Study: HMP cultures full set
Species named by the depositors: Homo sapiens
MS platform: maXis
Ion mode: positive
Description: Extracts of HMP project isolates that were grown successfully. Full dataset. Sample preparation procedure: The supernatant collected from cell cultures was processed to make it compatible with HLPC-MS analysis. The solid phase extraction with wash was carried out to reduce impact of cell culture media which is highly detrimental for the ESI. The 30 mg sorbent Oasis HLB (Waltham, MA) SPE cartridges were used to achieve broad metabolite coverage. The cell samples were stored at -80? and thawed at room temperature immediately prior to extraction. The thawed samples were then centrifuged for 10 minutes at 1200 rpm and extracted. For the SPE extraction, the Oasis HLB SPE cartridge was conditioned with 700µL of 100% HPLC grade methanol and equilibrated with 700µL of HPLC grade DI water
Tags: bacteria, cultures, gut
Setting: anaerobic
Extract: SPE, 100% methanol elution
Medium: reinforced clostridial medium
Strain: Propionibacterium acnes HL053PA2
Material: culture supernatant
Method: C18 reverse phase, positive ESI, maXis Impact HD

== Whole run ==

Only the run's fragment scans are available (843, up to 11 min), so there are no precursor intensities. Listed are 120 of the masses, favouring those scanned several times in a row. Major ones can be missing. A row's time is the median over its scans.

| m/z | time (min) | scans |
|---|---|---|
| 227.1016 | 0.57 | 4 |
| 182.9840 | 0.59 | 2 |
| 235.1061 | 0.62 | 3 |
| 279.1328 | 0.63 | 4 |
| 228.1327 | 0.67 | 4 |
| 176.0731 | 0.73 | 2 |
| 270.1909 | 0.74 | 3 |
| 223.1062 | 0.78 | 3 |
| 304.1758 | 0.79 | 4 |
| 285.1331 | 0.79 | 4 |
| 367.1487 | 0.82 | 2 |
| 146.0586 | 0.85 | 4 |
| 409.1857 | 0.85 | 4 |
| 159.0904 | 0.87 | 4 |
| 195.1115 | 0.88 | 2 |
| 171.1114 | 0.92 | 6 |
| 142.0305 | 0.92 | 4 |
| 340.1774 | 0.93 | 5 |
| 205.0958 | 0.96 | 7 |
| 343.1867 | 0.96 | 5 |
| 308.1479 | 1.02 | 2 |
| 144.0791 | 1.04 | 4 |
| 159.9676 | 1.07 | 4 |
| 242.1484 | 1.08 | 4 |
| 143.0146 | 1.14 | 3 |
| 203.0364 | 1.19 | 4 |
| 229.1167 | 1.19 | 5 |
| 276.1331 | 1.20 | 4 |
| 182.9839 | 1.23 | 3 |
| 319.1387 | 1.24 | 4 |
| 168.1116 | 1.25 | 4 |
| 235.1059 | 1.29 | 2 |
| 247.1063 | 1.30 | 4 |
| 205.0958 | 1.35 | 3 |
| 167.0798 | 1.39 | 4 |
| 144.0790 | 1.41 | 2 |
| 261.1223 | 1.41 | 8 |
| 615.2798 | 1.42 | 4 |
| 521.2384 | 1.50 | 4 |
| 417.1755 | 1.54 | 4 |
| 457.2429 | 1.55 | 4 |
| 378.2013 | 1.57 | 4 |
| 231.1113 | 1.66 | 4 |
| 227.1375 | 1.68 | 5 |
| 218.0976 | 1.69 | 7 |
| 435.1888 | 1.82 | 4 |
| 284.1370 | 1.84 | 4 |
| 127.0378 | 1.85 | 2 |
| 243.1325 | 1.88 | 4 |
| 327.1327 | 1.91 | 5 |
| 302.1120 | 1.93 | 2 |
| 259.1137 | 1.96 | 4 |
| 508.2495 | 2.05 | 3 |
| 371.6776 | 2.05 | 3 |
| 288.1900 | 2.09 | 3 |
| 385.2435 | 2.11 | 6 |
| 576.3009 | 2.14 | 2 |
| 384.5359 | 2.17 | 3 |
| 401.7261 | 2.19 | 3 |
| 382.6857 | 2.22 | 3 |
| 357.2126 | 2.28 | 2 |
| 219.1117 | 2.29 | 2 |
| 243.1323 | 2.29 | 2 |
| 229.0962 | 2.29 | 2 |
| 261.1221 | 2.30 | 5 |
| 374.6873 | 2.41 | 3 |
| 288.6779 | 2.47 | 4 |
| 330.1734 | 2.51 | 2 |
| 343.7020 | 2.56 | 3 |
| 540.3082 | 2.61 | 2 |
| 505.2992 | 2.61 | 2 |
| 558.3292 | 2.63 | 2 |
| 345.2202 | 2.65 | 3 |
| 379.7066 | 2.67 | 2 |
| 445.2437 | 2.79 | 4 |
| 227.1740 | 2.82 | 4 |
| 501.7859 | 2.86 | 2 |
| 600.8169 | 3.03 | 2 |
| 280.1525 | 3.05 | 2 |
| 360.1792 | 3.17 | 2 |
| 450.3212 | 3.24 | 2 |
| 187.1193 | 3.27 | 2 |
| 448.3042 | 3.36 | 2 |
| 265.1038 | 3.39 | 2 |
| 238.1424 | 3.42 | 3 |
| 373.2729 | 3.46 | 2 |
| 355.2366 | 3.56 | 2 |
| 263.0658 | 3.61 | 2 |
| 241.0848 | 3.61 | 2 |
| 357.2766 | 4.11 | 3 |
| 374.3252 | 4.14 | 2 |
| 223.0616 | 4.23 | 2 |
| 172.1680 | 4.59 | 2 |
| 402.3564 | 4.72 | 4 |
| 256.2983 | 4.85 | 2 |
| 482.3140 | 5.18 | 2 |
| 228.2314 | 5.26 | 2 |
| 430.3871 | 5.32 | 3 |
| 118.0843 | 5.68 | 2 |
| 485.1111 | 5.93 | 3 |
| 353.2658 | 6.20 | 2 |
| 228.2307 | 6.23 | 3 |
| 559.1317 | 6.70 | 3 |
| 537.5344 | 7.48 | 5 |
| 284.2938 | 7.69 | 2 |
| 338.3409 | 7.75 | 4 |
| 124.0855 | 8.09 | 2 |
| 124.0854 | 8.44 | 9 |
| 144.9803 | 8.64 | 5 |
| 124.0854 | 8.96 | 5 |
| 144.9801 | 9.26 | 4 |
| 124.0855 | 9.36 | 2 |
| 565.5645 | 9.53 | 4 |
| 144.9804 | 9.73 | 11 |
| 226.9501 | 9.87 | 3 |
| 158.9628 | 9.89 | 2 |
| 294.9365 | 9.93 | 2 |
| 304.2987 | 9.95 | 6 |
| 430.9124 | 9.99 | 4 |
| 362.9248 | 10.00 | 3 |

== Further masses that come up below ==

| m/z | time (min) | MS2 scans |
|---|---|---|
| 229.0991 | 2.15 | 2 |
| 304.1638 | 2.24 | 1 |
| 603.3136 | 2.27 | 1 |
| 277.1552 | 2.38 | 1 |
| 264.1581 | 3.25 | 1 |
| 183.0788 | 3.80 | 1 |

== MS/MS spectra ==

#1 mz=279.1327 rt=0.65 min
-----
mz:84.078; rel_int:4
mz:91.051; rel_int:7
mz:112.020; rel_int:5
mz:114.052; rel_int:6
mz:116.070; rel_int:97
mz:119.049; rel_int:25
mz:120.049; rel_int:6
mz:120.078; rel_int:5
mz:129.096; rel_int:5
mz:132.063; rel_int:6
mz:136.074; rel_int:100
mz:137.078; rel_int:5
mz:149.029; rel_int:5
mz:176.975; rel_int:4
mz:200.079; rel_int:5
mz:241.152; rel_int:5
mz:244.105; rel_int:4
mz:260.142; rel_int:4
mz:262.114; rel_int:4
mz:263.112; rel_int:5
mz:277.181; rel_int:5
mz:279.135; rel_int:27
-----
tyrosyl-proline, NC(Cc1ccc(O)cc1)C(=O)N1CCCC1C(=O)O or a close isomer (C14H18N2O4, [M+H]+). Confidence 0.91. Class: Carboxylic acids and derivatives.
Peak formulas, by exact mass: 279.135: C14H19N2O4+ (precursor); 136.074: C8H10NO+; 119.049: C8H7O+; 116.070: C5H10NO2+; 91.051: C2H7N2O2+

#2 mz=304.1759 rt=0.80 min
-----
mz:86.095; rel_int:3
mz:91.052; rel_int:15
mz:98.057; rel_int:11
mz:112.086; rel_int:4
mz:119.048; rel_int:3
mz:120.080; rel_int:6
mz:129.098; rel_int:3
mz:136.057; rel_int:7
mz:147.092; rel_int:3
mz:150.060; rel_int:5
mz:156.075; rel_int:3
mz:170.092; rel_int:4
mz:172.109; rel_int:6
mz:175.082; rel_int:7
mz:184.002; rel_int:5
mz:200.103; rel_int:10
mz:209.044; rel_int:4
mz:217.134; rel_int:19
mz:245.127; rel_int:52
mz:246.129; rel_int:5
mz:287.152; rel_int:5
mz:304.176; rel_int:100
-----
[M+H]+ of C15H21N5O2; probably N=C(N)NCCCC1NC(=O)C(Cc2ccccc2)NC1=O or a near isomer. Confidence 0.75.
Peak formulas, by exact mass: 304.176: C15H22N5O2+ (precursor); 287.152: C15H19N4O2+ loss of NH3; 245.127: C14H17N2O2+ loss of CH5N3; 217.134: C13H17N2O+ loss of C2H5N3O; 170.092: C7H12N3O2+; 156.075: C6H10N3O2+; 147.092: C9H11N2+; 120.080: C8H10N+; 112.086: C5H10N3+; 86.095: C5H12N+

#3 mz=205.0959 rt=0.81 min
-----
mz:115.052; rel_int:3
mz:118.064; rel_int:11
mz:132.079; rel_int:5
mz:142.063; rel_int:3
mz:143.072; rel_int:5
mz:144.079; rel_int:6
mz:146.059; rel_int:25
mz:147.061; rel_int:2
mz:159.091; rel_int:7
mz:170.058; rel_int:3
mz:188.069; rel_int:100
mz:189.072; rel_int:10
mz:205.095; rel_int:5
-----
Putatively Tryptophan (C11H12N2O2, [M+H]+): NC(Cc1c[nH]c2ccccc12)C(=O)O Could also be O=C(O)CNCc1c[nH]c2ccccc12. (Organoheterocyclic compounds / Indoles and derivatives).
Peak formulas, by exact mass: 205.095: C11H13N2O2+ (precursor); 188.069: C11H10NO2+ loss of NH3; 170.058: C11H8NO+ loss of H2O + NH3; 159.091: C10H11N2+ loss of CH2O2; 146.059: C9H8NO+ loss of C2H5NO; 144.079: C10H10N+ loss of CH3NO2; 118.064: C8H8N+ loss of C3H5NO2

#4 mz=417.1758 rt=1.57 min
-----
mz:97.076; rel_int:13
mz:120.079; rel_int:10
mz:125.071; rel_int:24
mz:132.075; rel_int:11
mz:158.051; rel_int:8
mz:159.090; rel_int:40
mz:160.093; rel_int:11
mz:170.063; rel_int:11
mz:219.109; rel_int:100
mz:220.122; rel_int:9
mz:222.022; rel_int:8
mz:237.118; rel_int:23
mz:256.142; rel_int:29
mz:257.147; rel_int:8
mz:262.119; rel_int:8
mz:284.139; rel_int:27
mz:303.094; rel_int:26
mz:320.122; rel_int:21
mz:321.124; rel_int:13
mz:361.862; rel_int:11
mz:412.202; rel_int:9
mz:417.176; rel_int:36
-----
[M+H]+ of C20H24N4O6; probably O=C(O)CC(NC(=O)C(Cc1c[nH]c2ccccc12)NC(=O)C1CCCN1)C(=O)O or a near isomer. This scan alone may not settle the call. Confidence 0.73.
Peak formulas, by exact mass: 417.176: C20H25N4O6+ (precursor); 321.124: C19H17N2O3+; 320.122: C15H18N3O5+ loss of C5H7NO; 284.139: C16H18N3O2+; 262.119: C13H16N3O3+; 256.142: C12H20N2O4+•; 237.118: C7H17N4O5+; 219.109: C7H15N4O4+; 125.071: C6H9N2O+; 97.076: C5H9N2+

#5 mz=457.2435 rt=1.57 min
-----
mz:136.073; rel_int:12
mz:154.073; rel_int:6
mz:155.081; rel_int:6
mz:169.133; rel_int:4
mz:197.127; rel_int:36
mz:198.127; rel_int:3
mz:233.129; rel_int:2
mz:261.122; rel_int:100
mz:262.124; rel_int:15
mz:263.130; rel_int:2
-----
[M+H]+ of C24H32N4O5; a weak lead is Mabetailiamide, CC(C)C1NC(=O)C2CCCN2C(=O)C(Cc2ccc(O)cc2)NC(=O)C2CCCN2C1=O or something close to it. Confidence 0.59. Class: Carboxylic acids and derivatives.
Peak formulas, by exact mass: 261.122: C14H17N2O3+; 197.127: C10H17N2O2+; 155.081: C7H11N2O2+

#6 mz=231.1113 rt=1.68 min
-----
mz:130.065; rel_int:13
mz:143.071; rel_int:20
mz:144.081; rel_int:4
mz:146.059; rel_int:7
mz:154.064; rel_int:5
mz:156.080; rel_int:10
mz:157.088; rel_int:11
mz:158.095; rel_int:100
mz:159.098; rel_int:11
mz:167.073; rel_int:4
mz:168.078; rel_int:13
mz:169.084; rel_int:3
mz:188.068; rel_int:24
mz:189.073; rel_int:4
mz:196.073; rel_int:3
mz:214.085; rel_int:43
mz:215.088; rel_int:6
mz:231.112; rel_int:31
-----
[M+H]+, C13H14N2O2, CC1NC(C(=O)O)Cc2c1[nH]c1ccccc21, Tetrahydroharman-3-carboxylic acid [level 2] No standard was run, so an isomer is possible.
Peak formulas, by exact mass: 231.112: C13H15N2O2+ (precursor); 214.085: C13H12NO2+ loss of NH3; 158.095: C11H12N+ loss of C2H3NO2; 157.088: C11H11N+•; 154.064: C11H8N+ loss of C2H7NO2; 146.059: C9H8NO+ loss of C4H7NO; 144.081: C10H10N+ loss of C3H5NO2; 130.065: C9H8N+ indolylmethyl (quinolinium)

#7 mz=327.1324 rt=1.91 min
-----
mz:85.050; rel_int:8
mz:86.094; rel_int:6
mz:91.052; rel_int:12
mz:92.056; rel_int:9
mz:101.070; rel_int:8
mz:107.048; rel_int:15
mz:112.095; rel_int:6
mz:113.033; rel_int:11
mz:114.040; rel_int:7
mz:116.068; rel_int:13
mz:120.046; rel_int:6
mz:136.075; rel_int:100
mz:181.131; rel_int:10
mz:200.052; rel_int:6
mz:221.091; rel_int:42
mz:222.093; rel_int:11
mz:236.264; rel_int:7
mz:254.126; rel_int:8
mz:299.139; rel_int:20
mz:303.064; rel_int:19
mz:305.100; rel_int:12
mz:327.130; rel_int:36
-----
C18H19N2O4+; most likely C18H18N2O4 as [M+H]+. No structure assigned. Confidence 0.89. Class: Carboxylic acids and derivatives.
Peak formulas, by exact mass: 327.130: C18H19N2O4+ (precursor); 299.139: C17H19N2O3+ loss of CO; 221.091: C11H13N2O3+; 136.075: C8H10NO+; 107.048: C7H7O+; 101.070: C4H9N2O+
Ranked candidates for C18H18N2O4 [M+H]+: O=C1NC(Cc2ccc(O)cc2)C(=O)NC1Cc1ccc(O)cc1 47%; other 53%

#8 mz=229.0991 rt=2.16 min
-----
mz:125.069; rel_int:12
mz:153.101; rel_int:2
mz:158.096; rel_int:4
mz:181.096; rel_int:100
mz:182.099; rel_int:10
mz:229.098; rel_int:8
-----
[M+H]+ of C10H16N2O2S; a weak lead is cyclo(methionylpropyl), CSCCC1NC(=O)C2CCCN2C1=O or something close to it. Confidence 0.60.
Peak formulas, by exact mass: 229.098: C10H17N2O2S+ (precursor); 181.096: C9H13N2O2+ loss of CH4S

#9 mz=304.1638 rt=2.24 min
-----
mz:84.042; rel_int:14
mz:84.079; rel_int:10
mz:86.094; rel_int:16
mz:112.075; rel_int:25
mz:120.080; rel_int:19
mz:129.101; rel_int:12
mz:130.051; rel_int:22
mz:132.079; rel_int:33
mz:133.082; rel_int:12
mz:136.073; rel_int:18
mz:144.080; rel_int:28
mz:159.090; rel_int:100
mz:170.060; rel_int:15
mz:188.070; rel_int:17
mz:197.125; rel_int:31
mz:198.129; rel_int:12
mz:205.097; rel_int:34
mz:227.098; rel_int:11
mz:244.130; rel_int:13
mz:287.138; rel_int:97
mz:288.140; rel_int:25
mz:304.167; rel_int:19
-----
[M+H]+ of C16H21N3O3; a weak lead is tryptophylvaline, CC(C)C(NC(=O)C(N)Cc1c[nH]c2ccccc12)C(=O)O or something close to it. Confidence 0.51.
Peak formulas, by exact mass: 304.167: C16H22N3O3+ (precursor); 287.138: C16H19N2O3+ loss of NH3; 205.097: C11H13N2O2+ loss of C5H9NO; 188.070: C11H10NO2+; 170.060: C11H8NO+; 159.090: C10H11N2+; 144.080: C10H10N+; 129.101: C6H13N2O+; 120.080: C8H10N+; 112.075: C6H10NO+

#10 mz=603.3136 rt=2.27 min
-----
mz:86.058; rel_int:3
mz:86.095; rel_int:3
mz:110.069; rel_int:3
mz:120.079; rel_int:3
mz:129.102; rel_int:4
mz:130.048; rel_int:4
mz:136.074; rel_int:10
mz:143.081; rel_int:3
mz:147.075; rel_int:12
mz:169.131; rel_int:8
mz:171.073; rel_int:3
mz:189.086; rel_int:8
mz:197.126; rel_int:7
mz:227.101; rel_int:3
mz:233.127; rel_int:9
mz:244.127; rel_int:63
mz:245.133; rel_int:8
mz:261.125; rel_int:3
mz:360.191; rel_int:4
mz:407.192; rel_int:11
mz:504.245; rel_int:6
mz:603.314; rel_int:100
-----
[M+H]+ of C29H42N6O8; probably CC(C)C(N)C(=O)N1CCCC1C(=O)NC(Cc1ccc(O)cc1)C(=O)N1CCCC1C(=O)NC(CCC(N)=O)C(=O)O or a near isomer. Confidence 0.74.
Peak formulas, by exact mass: 603.314: C29H43N6O8+ (precursor); 504.245: C24H34N5O7+ loss of C5H9NO; 360.191: C19H26N3O4+; 233.127: C13H17N2O2+; 227.101: C10H15N2O4+; 197.126: C8H15N5O+•; 189.086: C7H13N2O4+; 143.081: C6H11N2O2+; 129.102: C6H13N2O+; 86.095: C5H12N+

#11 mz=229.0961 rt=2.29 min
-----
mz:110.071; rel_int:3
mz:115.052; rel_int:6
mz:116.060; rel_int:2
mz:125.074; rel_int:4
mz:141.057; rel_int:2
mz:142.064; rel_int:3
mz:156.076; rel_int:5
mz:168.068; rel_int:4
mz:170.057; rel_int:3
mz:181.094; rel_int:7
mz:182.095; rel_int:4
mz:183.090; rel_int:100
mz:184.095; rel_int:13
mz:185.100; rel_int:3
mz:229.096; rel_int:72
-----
[M+H]+ of C13H12N2O2; best candidate, uncertain: CC1=NC(C(=O)O)Cc2c1[nH]c1ccccc21. This scan alone may not settle the call. Confidence 0.66.
Peak formulas, by exact mass: 229.096: C13H13N2O2+ (precursor); 183.090: C12H11N2+ loss of CH2O2
Ranked candidates for C13H12N2O2 [M+H]+: CC1=NC(C(=O)O)Cc2c1[nH]c1ccccc21 66%; other 34%

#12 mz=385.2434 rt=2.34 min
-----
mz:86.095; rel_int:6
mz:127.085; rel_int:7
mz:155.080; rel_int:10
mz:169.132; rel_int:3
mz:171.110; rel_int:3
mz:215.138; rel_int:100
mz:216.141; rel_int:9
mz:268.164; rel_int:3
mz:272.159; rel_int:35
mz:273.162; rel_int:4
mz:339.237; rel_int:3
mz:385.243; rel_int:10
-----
C18H33N4O5+; most likely C18H32N4O5 as [M+H]+. No structure assigned. Confidence 0.99. Class: Polypeptides.
Peak formulas, by exact mass: 385.243: C18H33N4O5+ (precursor); 272.159: C12H22N3O4+; 215.138: C10H19N2O3+; 155.080: C7H11N2O2+; 127.085: C6H11N2O+
Ranked candidates for C18H32N4O5 [M+H]+: CCC(C)C(N)C(=O)NCC(=O)N1CCCC1C(=O)NC(C(=O)O)C(C)C (in silico) 11%; CC(C)CC(N)C(=O)NCC(=O)N1CCCC1C(=O)NC(C(=O)O)C(C)C (in silico) 11%; other 78%

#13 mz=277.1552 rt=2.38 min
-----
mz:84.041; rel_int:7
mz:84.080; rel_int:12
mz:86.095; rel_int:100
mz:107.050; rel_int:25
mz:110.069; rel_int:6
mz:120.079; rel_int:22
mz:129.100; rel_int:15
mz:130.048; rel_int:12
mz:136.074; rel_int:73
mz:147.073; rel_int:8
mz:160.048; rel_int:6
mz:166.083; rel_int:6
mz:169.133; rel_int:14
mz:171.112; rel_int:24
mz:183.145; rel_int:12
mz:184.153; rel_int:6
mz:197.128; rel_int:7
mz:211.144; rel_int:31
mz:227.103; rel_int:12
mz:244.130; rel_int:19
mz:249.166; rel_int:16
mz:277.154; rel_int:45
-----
[M+H]+ of C15H20N2O3; a weak lead is Cyclo(Tyr-Leu), CC(C)CC1NC(=O)C(Cc2ccc(O)cc2)NC1=O or something close to it. Confidence 0.66.
Peak formulas, by exact mass: 277.154: C15H21N2O3+ (precursor); 211.144: C11H19N2O2+ loss of C4H2O; 197.128: C10H17N2O2+ loss of C5H4O; 171.112: C8H15N2O2+; 169.133: C9H17N2O+; 136.074: C8H10NO+; 130.048: C5H8NO3+; 120.079: C8H10N+; 107.050: C7H7O+; 86.095: C5H12N+; 84.080: C5H10N+
Ranked candidates for C15H20N2O3 [M+H]+: Cyclo(Tyr-Leu), CC(C)CC1NC(=O)C(Cc2ccc(O)cc2)NC1=O 43%; CCC(C)C1NC(=O)C(Cc2ccc(O)cc2)NC1=O 11%; other 46%

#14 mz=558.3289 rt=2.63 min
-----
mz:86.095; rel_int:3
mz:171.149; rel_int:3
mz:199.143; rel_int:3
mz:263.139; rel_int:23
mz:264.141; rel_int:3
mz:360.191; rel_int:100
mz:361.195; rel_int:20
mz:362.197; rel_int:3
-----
[M+H]+ of C29H43N5O6; probably CC(C)C(N)C(=O)NC(C(=O)N1CCCC1C(=O)N1CCCC1C(=O)NC(Cc1ccccc1)C(=O)O)C(C)C or a near isomer. Confidence 0.78. Class: Polypeptides.
Peak formulas, by exact mass: 360.191: C19H26N3O4+; 263.139: C14H19N2O3+

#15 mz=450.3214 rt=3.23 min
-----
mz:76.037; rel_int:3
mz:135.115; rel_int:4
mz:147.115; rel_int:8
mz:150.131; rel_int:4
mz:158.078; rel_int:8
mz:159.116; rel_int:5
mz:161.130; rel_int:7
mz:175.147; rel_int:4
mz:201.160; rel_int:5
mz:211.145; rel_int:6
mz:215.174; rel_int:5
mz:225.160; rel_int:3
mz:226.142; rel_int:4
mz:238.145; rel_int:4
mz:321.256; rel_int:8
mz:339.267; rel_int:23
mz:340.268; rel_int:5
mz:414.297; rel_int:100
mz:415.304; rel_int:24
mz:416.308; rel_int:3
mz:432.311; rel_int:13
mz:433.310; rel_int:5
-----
Glycoursodeoxycholic acid, CC(CCC(=O)NCC(=O)O)C1CCC2C3C(O)CC4CC(O)CCC4(C)C3CCC12C or a close isomer (C26H43NO5, [M+H]+). Confidence 0.97. Class: Steroids and steroid derivatives.
Peak formulas, by exact mass: 432.311: C26H42NO4+ loss of H2O; 414.297: C26H40NO3+ loss of 2 H2O; 339.267: C24H35O+; 321.256: C24H33+; 175.147: C13H19+; 159.116: C12H15+; 147.115: C11H15+; 135.115: C10H15+

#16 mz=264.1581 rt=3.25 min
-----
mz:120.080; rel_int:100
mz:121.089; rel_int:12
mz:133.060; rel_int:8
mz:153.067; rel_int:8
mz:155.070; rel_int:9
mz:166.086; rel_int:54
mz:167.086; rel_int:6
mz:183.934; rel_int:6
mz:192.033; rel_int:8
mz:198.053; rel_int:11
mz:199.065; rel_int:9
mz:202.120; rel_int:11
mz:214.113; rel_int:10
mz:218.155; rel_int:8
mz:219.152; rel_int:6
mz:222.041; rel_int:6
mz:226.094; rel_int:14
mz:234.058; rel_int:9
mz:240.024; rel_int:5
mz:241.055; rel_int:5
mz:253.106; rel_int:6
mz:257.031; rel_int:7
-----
[M+H]+ of C15H21NO3; a weak lead is Phe-C6:0, CCCCCC(=O)NC(Cc1ccccc1)C(=O)O or something close to it. Confidence 0.51.
Peak formulas, by exact mass: 218.155: C14H20NO+ loss of CH2O2; 167.086: C13H11+; 166.086: C9H12NO2+ loss of C6H10O; 155.070: C8H11O3+; 121.089: C8H11N+•; 120.080: C8H10N+
Ranked candidates for C15H21NO3 [M+H]+: Phe-C6:0, CCCCCC(=O)NC(Cc1ccccc1)C(=O)O 36%; 2-(4-methylpentanoylamino)-3-phenylpropanoic acid, CC(C)CCC(=O)NC(Cc1ccccc1)C(=O)O 15%; other 49%

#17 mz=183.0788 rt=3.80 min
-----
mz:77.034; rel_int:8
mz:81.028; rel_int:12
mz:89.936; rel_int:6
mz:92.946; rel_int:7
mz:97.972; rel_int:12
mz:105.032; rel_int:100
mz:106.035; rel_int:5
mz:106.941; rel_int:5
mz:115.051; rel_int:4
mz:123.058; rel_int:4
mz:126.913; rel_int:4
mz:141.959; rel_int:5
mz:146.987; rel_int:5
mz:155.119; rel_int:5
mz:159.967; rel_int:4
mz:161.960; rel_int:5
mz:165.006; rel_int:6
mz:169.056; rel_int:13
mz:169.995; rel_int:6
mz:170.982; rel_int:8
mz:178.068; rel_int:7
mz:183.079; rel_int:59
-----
Likely Benzophenone, O=C(c1ccccc1)c1ccccc1 (C13H10O, [M+H]+). Confidence 0.84. Class: Benzene and substituted derivatives. This scan alone may not settle the call.
Peak formulas, by exact mass: 183.079: C13H11O+ (precursor); 105.032: C7H5O+ benzoyl
Ranked candidates for C13H10O [M+H]+: Benzophenone, O=C(c1ccccc1)c1ccccc1 84%; other 16%

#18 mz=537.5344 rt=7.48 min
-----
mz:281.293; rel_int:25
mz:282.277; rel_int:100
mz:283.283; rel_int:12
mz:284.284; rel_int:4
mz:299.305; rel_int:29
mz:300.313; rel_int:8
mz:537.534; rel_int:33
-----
[M+H]+ of C34H68N2O2; a weak lead is N-[2-(hexadecanoylamino)ethyl]hexadecanamide, CCCCCCCCCCCCCCCC(=O)NCCNC(=O)CCCCCCCCCCCCCCC or something close to it. Confidence 0.67. Class: Fatty Acyls.
Peak formulas, by exact mass: 537.534: C34H69N2O2+ (precursor); 299.305: C18H39N2O+; 282.277: C18H36NO+; 281.293: C18H37N2+

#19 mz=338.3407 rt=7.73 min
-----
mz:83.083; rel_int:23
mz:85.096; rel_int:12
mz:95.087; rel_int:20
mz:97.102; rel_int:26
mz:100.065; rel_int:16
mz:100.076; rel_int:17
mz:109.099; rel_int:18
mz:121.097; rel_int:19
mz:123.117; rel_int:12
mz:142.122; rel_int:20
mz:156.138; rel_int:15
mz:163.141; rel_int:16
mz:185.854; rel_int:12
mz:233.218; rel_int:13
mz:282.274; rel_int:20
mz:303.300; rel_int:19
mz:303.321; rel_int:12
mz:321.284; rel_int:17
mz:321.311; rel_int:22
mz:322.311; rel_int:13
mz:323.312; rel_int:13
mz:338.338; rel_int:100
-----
Likely the lipid FA 22:1 amide (C22H43NO, [M+H]+).

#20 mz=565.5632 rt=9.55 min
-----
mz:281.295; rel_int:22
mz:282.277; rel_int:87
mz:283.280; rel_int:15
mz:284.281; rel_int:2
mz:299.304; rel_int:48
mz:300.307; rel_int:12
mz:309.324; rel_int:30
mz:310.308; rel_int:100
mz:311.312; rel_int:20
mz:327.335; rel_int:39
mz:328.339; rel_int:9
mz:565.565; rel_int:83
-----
[M+H]+ of C36H72N2O2; probably N-[2-(hexadecanoylamino)ethyl]octadecanamide, CCCCCCCCCCCCCCCCCC(=O)NCCNC(=O)CCCCCCCCCCCCCCC or a near isomer. Confidence 0.73. Class: Fatty Acyls.
Peak formulas, by exact mass: 565.565: C36H73N2O2+ (precursor); 327.335: C20H43N2O+; 310.308: C20H40NO+; 309.324: C20H41N2+; 299.304: C18H39N2O+; 282.277: C18H36NO+; 281.295: C18H37N2+

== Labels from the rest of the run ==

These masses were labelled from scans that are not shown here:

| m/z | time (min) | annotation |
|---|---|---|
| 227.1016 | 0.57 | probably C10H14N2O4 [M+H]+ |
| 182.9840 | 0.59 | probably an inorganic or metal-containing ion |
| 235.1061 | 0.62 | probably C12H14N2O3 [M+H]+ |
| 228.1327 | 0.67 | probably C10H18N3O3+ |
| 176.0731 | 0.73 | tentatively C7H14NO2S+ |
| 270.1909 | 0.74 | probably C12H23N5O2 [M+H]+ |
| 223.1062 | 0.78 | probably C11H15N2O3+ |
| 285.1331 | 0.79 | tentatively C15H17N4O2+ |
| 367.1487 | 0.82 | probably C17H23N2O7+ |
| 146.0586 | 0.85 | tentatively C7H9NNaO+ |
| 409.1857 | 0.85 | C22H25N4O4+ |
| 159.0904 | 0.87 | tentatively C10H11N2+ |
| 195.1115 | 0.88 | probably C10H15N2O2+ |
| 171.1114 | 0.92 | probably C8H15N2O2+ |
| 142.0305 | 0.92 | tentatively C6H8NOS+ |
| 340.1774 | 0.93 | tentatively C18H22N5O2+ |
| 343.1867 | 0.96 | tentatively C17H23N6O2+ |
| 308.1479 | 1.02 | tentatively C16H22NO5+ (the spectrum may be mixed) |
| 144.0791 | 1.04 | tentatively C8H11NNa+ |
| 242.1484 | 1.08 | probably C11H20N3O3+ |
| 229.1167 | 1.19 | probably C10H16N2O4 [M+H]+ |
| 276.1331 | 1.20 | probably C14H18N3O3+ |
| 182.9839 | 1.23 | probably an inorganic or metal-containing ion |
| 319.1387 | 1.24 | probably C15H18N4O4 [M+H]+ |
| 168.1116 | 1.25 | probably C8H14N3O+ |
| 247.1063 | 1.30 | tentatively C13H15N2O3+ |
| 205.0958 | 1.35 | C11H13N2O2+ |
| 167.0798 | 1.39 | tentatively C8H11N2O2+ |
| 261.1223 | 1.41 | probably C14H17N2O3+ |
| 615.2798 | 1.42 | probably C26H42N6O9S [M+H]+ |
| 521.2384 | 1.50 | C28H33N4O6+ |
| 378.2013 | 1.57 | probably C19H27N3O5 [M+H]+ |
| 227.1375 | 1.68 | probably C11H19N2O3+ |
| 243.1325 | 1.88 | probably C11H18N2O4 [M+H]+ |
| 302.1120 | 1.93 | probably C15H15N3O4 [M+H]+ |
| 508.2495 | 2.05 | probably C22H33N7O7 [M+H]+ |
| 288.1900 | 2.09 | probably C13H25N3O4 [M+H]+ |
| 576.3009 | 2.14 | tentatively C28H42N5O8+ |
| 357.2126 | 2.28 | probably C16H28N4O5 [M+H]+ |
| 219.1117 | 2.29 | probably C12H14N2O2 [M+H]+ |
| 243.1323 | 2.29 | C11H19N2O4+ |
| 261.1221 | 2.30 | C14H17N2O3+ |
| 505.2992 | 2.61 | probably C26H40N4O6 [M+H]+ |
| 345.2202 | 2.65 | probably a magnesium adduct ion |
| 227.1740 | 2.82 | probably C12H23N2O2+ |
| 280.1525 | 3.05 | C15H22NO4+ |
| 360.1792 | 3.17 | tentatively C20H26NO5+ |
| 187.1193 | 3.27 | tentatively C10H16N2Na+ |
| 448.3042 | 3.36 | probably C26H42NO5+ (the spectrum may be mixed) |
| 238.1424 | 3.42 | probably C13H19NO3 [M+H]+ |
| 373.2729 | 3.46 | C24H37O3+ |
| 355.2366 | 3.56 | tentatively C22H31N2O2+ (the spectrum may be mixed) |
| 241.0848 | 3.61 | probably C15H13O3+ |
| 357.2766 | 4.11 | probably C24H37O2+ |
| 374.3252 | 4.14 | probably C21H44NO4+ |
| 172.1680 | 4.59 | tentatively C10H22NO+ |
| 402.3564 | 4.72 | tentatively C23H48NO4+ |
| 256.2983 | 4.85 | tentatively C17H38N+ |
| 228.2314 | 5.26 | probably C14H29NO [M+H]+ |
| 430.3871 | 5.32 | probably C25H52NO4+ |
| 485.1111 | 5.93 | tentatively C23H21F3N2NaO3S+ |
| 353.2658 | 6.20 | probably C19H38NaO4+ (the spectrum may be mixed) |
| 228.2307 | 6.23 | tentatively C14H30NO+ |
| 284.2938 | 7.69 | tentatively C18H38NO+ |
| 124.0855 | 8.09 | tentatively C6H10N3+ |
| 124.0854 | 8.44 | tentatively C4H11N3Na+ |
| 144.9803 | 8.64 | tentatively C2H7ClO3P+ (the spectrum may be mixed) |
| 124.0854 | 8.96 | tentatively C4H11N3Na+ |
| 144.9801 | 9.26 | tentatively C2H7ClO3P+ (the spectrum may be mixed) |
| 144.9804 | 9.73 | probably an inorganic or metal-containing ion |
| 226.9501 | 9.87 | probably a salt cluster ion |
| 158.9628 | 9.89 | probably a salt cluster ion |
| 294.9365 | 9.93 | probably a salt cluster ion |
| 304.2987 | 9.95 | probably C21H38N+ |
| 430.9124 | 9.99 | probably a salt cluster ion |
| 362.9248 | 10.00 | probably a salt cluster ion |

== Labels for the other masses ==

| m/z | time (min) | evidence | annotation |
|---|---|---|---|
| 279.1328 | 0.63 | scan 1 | tyrosyl-proline or an isomer, C14H18N2O4 [M+H]+ |
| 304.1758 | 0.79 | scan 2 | likely N=C(N)NCCCC1NC(=O)C(Cc2ccccc2)NC1=O or an isomer, C15H21N5O2 [M+H]+ |
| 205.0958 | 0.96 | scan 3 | putatively Tryptophan or an isomer, C11H12N2O2 [M+H]+ |
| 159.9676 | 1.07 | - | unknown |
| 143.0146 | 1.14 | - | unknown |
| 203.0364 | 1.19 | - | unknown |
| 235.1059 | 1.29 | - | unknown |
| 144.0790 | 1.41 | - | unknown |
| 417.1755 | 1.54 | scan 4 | likely O=C(O)CC(NC(=O)C(Cc1c[nH]c2ccccc12)NC(=O)C1CCCN1)C(=O)O or an isomer, C20H24N4O6 [M+H]+ |
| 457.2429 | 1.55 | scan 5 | tentatively Mabetailiamide or an isomer, C24H32N4O5 [M+H]+ |
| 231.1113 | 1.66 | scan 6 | putatively Tetrahydroharman-3-carboxylic acid, C13H14N2O2 [M+H]+ |
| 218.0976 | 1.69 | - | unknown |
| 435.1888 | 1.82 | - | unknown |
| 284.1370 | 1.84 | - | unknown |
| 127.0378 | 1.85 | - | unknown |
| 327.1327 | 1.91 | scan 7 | probably C18H18N2O4 [M+H]+ |
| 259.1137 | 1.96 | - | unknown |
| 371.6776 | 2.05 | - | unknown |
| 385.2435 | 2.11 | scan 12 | probably C18H32N4O5 [M+H]+ |
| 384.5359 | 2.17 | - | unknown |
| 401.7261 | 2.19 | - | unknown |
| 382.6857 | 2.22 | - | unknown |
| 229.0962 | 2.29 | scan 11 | tentatively CC1=NC(C(=O)O)Cc2c1[nH]c1ccccc21, C13H12N2O2 [M+H]+ |
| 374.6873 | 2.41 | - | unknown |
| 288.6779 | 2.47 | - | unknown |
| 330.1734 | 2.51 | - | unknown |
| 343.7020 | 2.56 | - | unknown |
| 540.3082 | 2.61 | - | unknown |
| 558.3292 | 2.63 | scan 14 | likely CC(C)C(N)C(=O)NC(C(=O)N1CCCC1C(=O)N1CCCC1C(=O)NC(Cc1ccccc1)C(=O)O)C(C)C or an isomer, C29H43N5O6 [M+H]+ |
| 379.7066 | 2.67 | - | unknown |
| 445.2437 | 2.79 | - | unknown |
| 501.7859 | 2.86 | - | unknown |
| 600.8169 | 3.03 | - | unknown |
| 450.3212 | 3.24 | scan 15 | Glycoursodeoxycholic acid or an isomer, C26H43NO5 [M+H]+ |
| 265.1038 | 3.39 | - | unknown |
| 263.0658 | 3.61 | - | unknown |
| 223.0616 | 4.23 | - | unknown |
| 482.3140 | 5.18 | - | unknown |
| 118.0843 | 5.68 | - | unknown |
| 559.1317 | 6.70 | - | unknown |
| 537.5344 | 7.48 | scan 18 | tentatively N-[2-(hexadecanoylamino)ethyl]hexadecanamide or an isomer, C34H68N2O2 [M+H]+, usually a lab contaminant |
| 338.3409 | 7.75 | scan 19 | likely FA 22:1 amide, C22H43NO [M+H]+, usually a lab contaminant |
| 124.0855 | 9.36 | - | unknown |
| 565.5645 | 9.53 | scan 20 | likely N-[2-(hexadecanoylamino)ethyl]octadecanamide or an isomer, C36H72N2O2 [M+H]+, usually a lab contaminant |
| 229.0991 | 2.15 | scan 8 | tentatively cyclo(methionylpropyl) or an isomer, C10H16N2O2S [M+H]+ |
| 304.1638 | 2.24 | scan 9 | tentatively tryptophylvaline or an isomer, C16H21N3O3 [M+H]+ |
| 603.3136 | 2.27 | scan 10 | likely CC(C)C(N)C(=O)N1CCCC1C(=O)NC(Cc1ccc(O)cc1)C(=O)N1CCCC1C(=O)NC(CCC(N)=O)C(=O)O or an isomer, C29H42N6O8 [M+H]+ |
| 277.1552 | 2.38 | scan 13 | tentatively Cyclo(Tyr-Leu) or an isomer, C15H20N2O3 [M+H]+ |
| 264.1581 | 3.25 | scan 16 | tentatively Phe-C6:0 or an isomer, C15H21NO3 [M+H]+ |
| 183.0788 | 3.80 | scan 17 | likely Benzophenone, C13H10O [M+H]+, usually a lab contaminant |

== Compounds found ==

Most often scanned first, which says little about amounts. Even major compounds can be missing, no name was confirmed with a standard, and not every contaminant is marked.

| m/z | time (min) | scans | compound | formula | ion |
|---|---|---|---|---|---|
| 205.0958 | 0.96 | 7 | putatively Tryptophan or an isomer | C11H12N2O2 | [M+H]+ |
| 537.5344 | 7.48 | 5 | tentatively N-[2-(hexadecanoylamino)ethyl]hexadecanamide or an isomer, usually a lab contaminant | C34H68N2O2 | [M+H]+ |
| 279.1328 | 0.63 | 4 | tyrosyl-proline or an isomer | C14H18N2O4 | [M+H]+ |
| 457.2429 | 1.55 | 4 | tentatively Mabetailiamide or an isomer | C24H32N4O5 | [M+H]+ |
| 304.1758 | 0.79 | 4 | likely N=C(N)NCCCC1NC(=O)C(Cc2ccccc2)NC1=O or an isomer | C15H21N5O2 | [M+H]+ |
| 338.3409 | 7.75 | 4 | likely FA 22:1 amide, usually a lab contaminant | C22H43NO | [M+H]+ |
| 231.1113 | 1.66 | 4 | putatively Tetrahydroharman-3-carboxylic acid | C13H14N2O2 | [M+H]+ |
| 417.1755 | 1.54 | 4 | likely O=C(O)CC(NC(=O)C(Cc1c[nH]c2ccccc12)NC(=O)C1CCCN1)C(=O)O or an isomer | C20H24N4O6 | [M+H]+ |
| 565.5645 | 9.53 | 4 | likely N-[2-(hexadecanoylamino)ethyl]octadecanamide or an isomer, usually a lab contaminant | C36H72N2O2 | [M+H]+ |
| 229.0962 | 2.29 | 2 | tentatively CC1=NC(C(=O)O)Cc2c1[nH]c1ccccc21 | C13H12N2O2 | [M+H]+ |
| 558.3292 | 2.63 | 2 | likely CC(C)C(N)C(=O)NC(C(=O)N1CCCC1C(=O)N1CCCC1C(=O)NC(Cc1ccccc1)C(=O)O)C(C)C or an isomer | C29H43N5O6 | [M+H]+ |
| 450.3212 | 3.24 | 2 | Glycoursodeoxycholic acid or an isomer | C26H43NO5 | [M+H]+ |
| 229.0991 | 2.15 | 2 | tentatively cyclo(methionylpropyl) or an isomer | C10H16N2O2S | [M+H]+ |
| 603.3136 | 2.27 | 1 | likely CC(C)C(N)C(=O)N1CCCC1C(=O)NC(Cc1ccc(O)cc1)C(=O)N1CCCC1C(=O)NC(CCC(N)=O)C(=O)O or an isomer | C29H42N6O8 | [M+H]+ |
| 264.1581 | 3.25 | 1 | tentatively Phe-C6:0 or an isomer | C15H21NO3 | [M+H]+ |
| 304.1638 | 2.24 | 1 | tentatively tryptophylvaline or an isomer | C16H21N3O3 | [M+H]+ |
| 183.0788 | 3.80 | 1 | likely Benzophenone, usually a lab contaminant | C13H10O | [M+H]+ |
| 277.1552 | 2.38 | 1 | tentatively Cyclo(Tyr-Leu) or an isomer | C15H20N2O3 | [M+H]+ |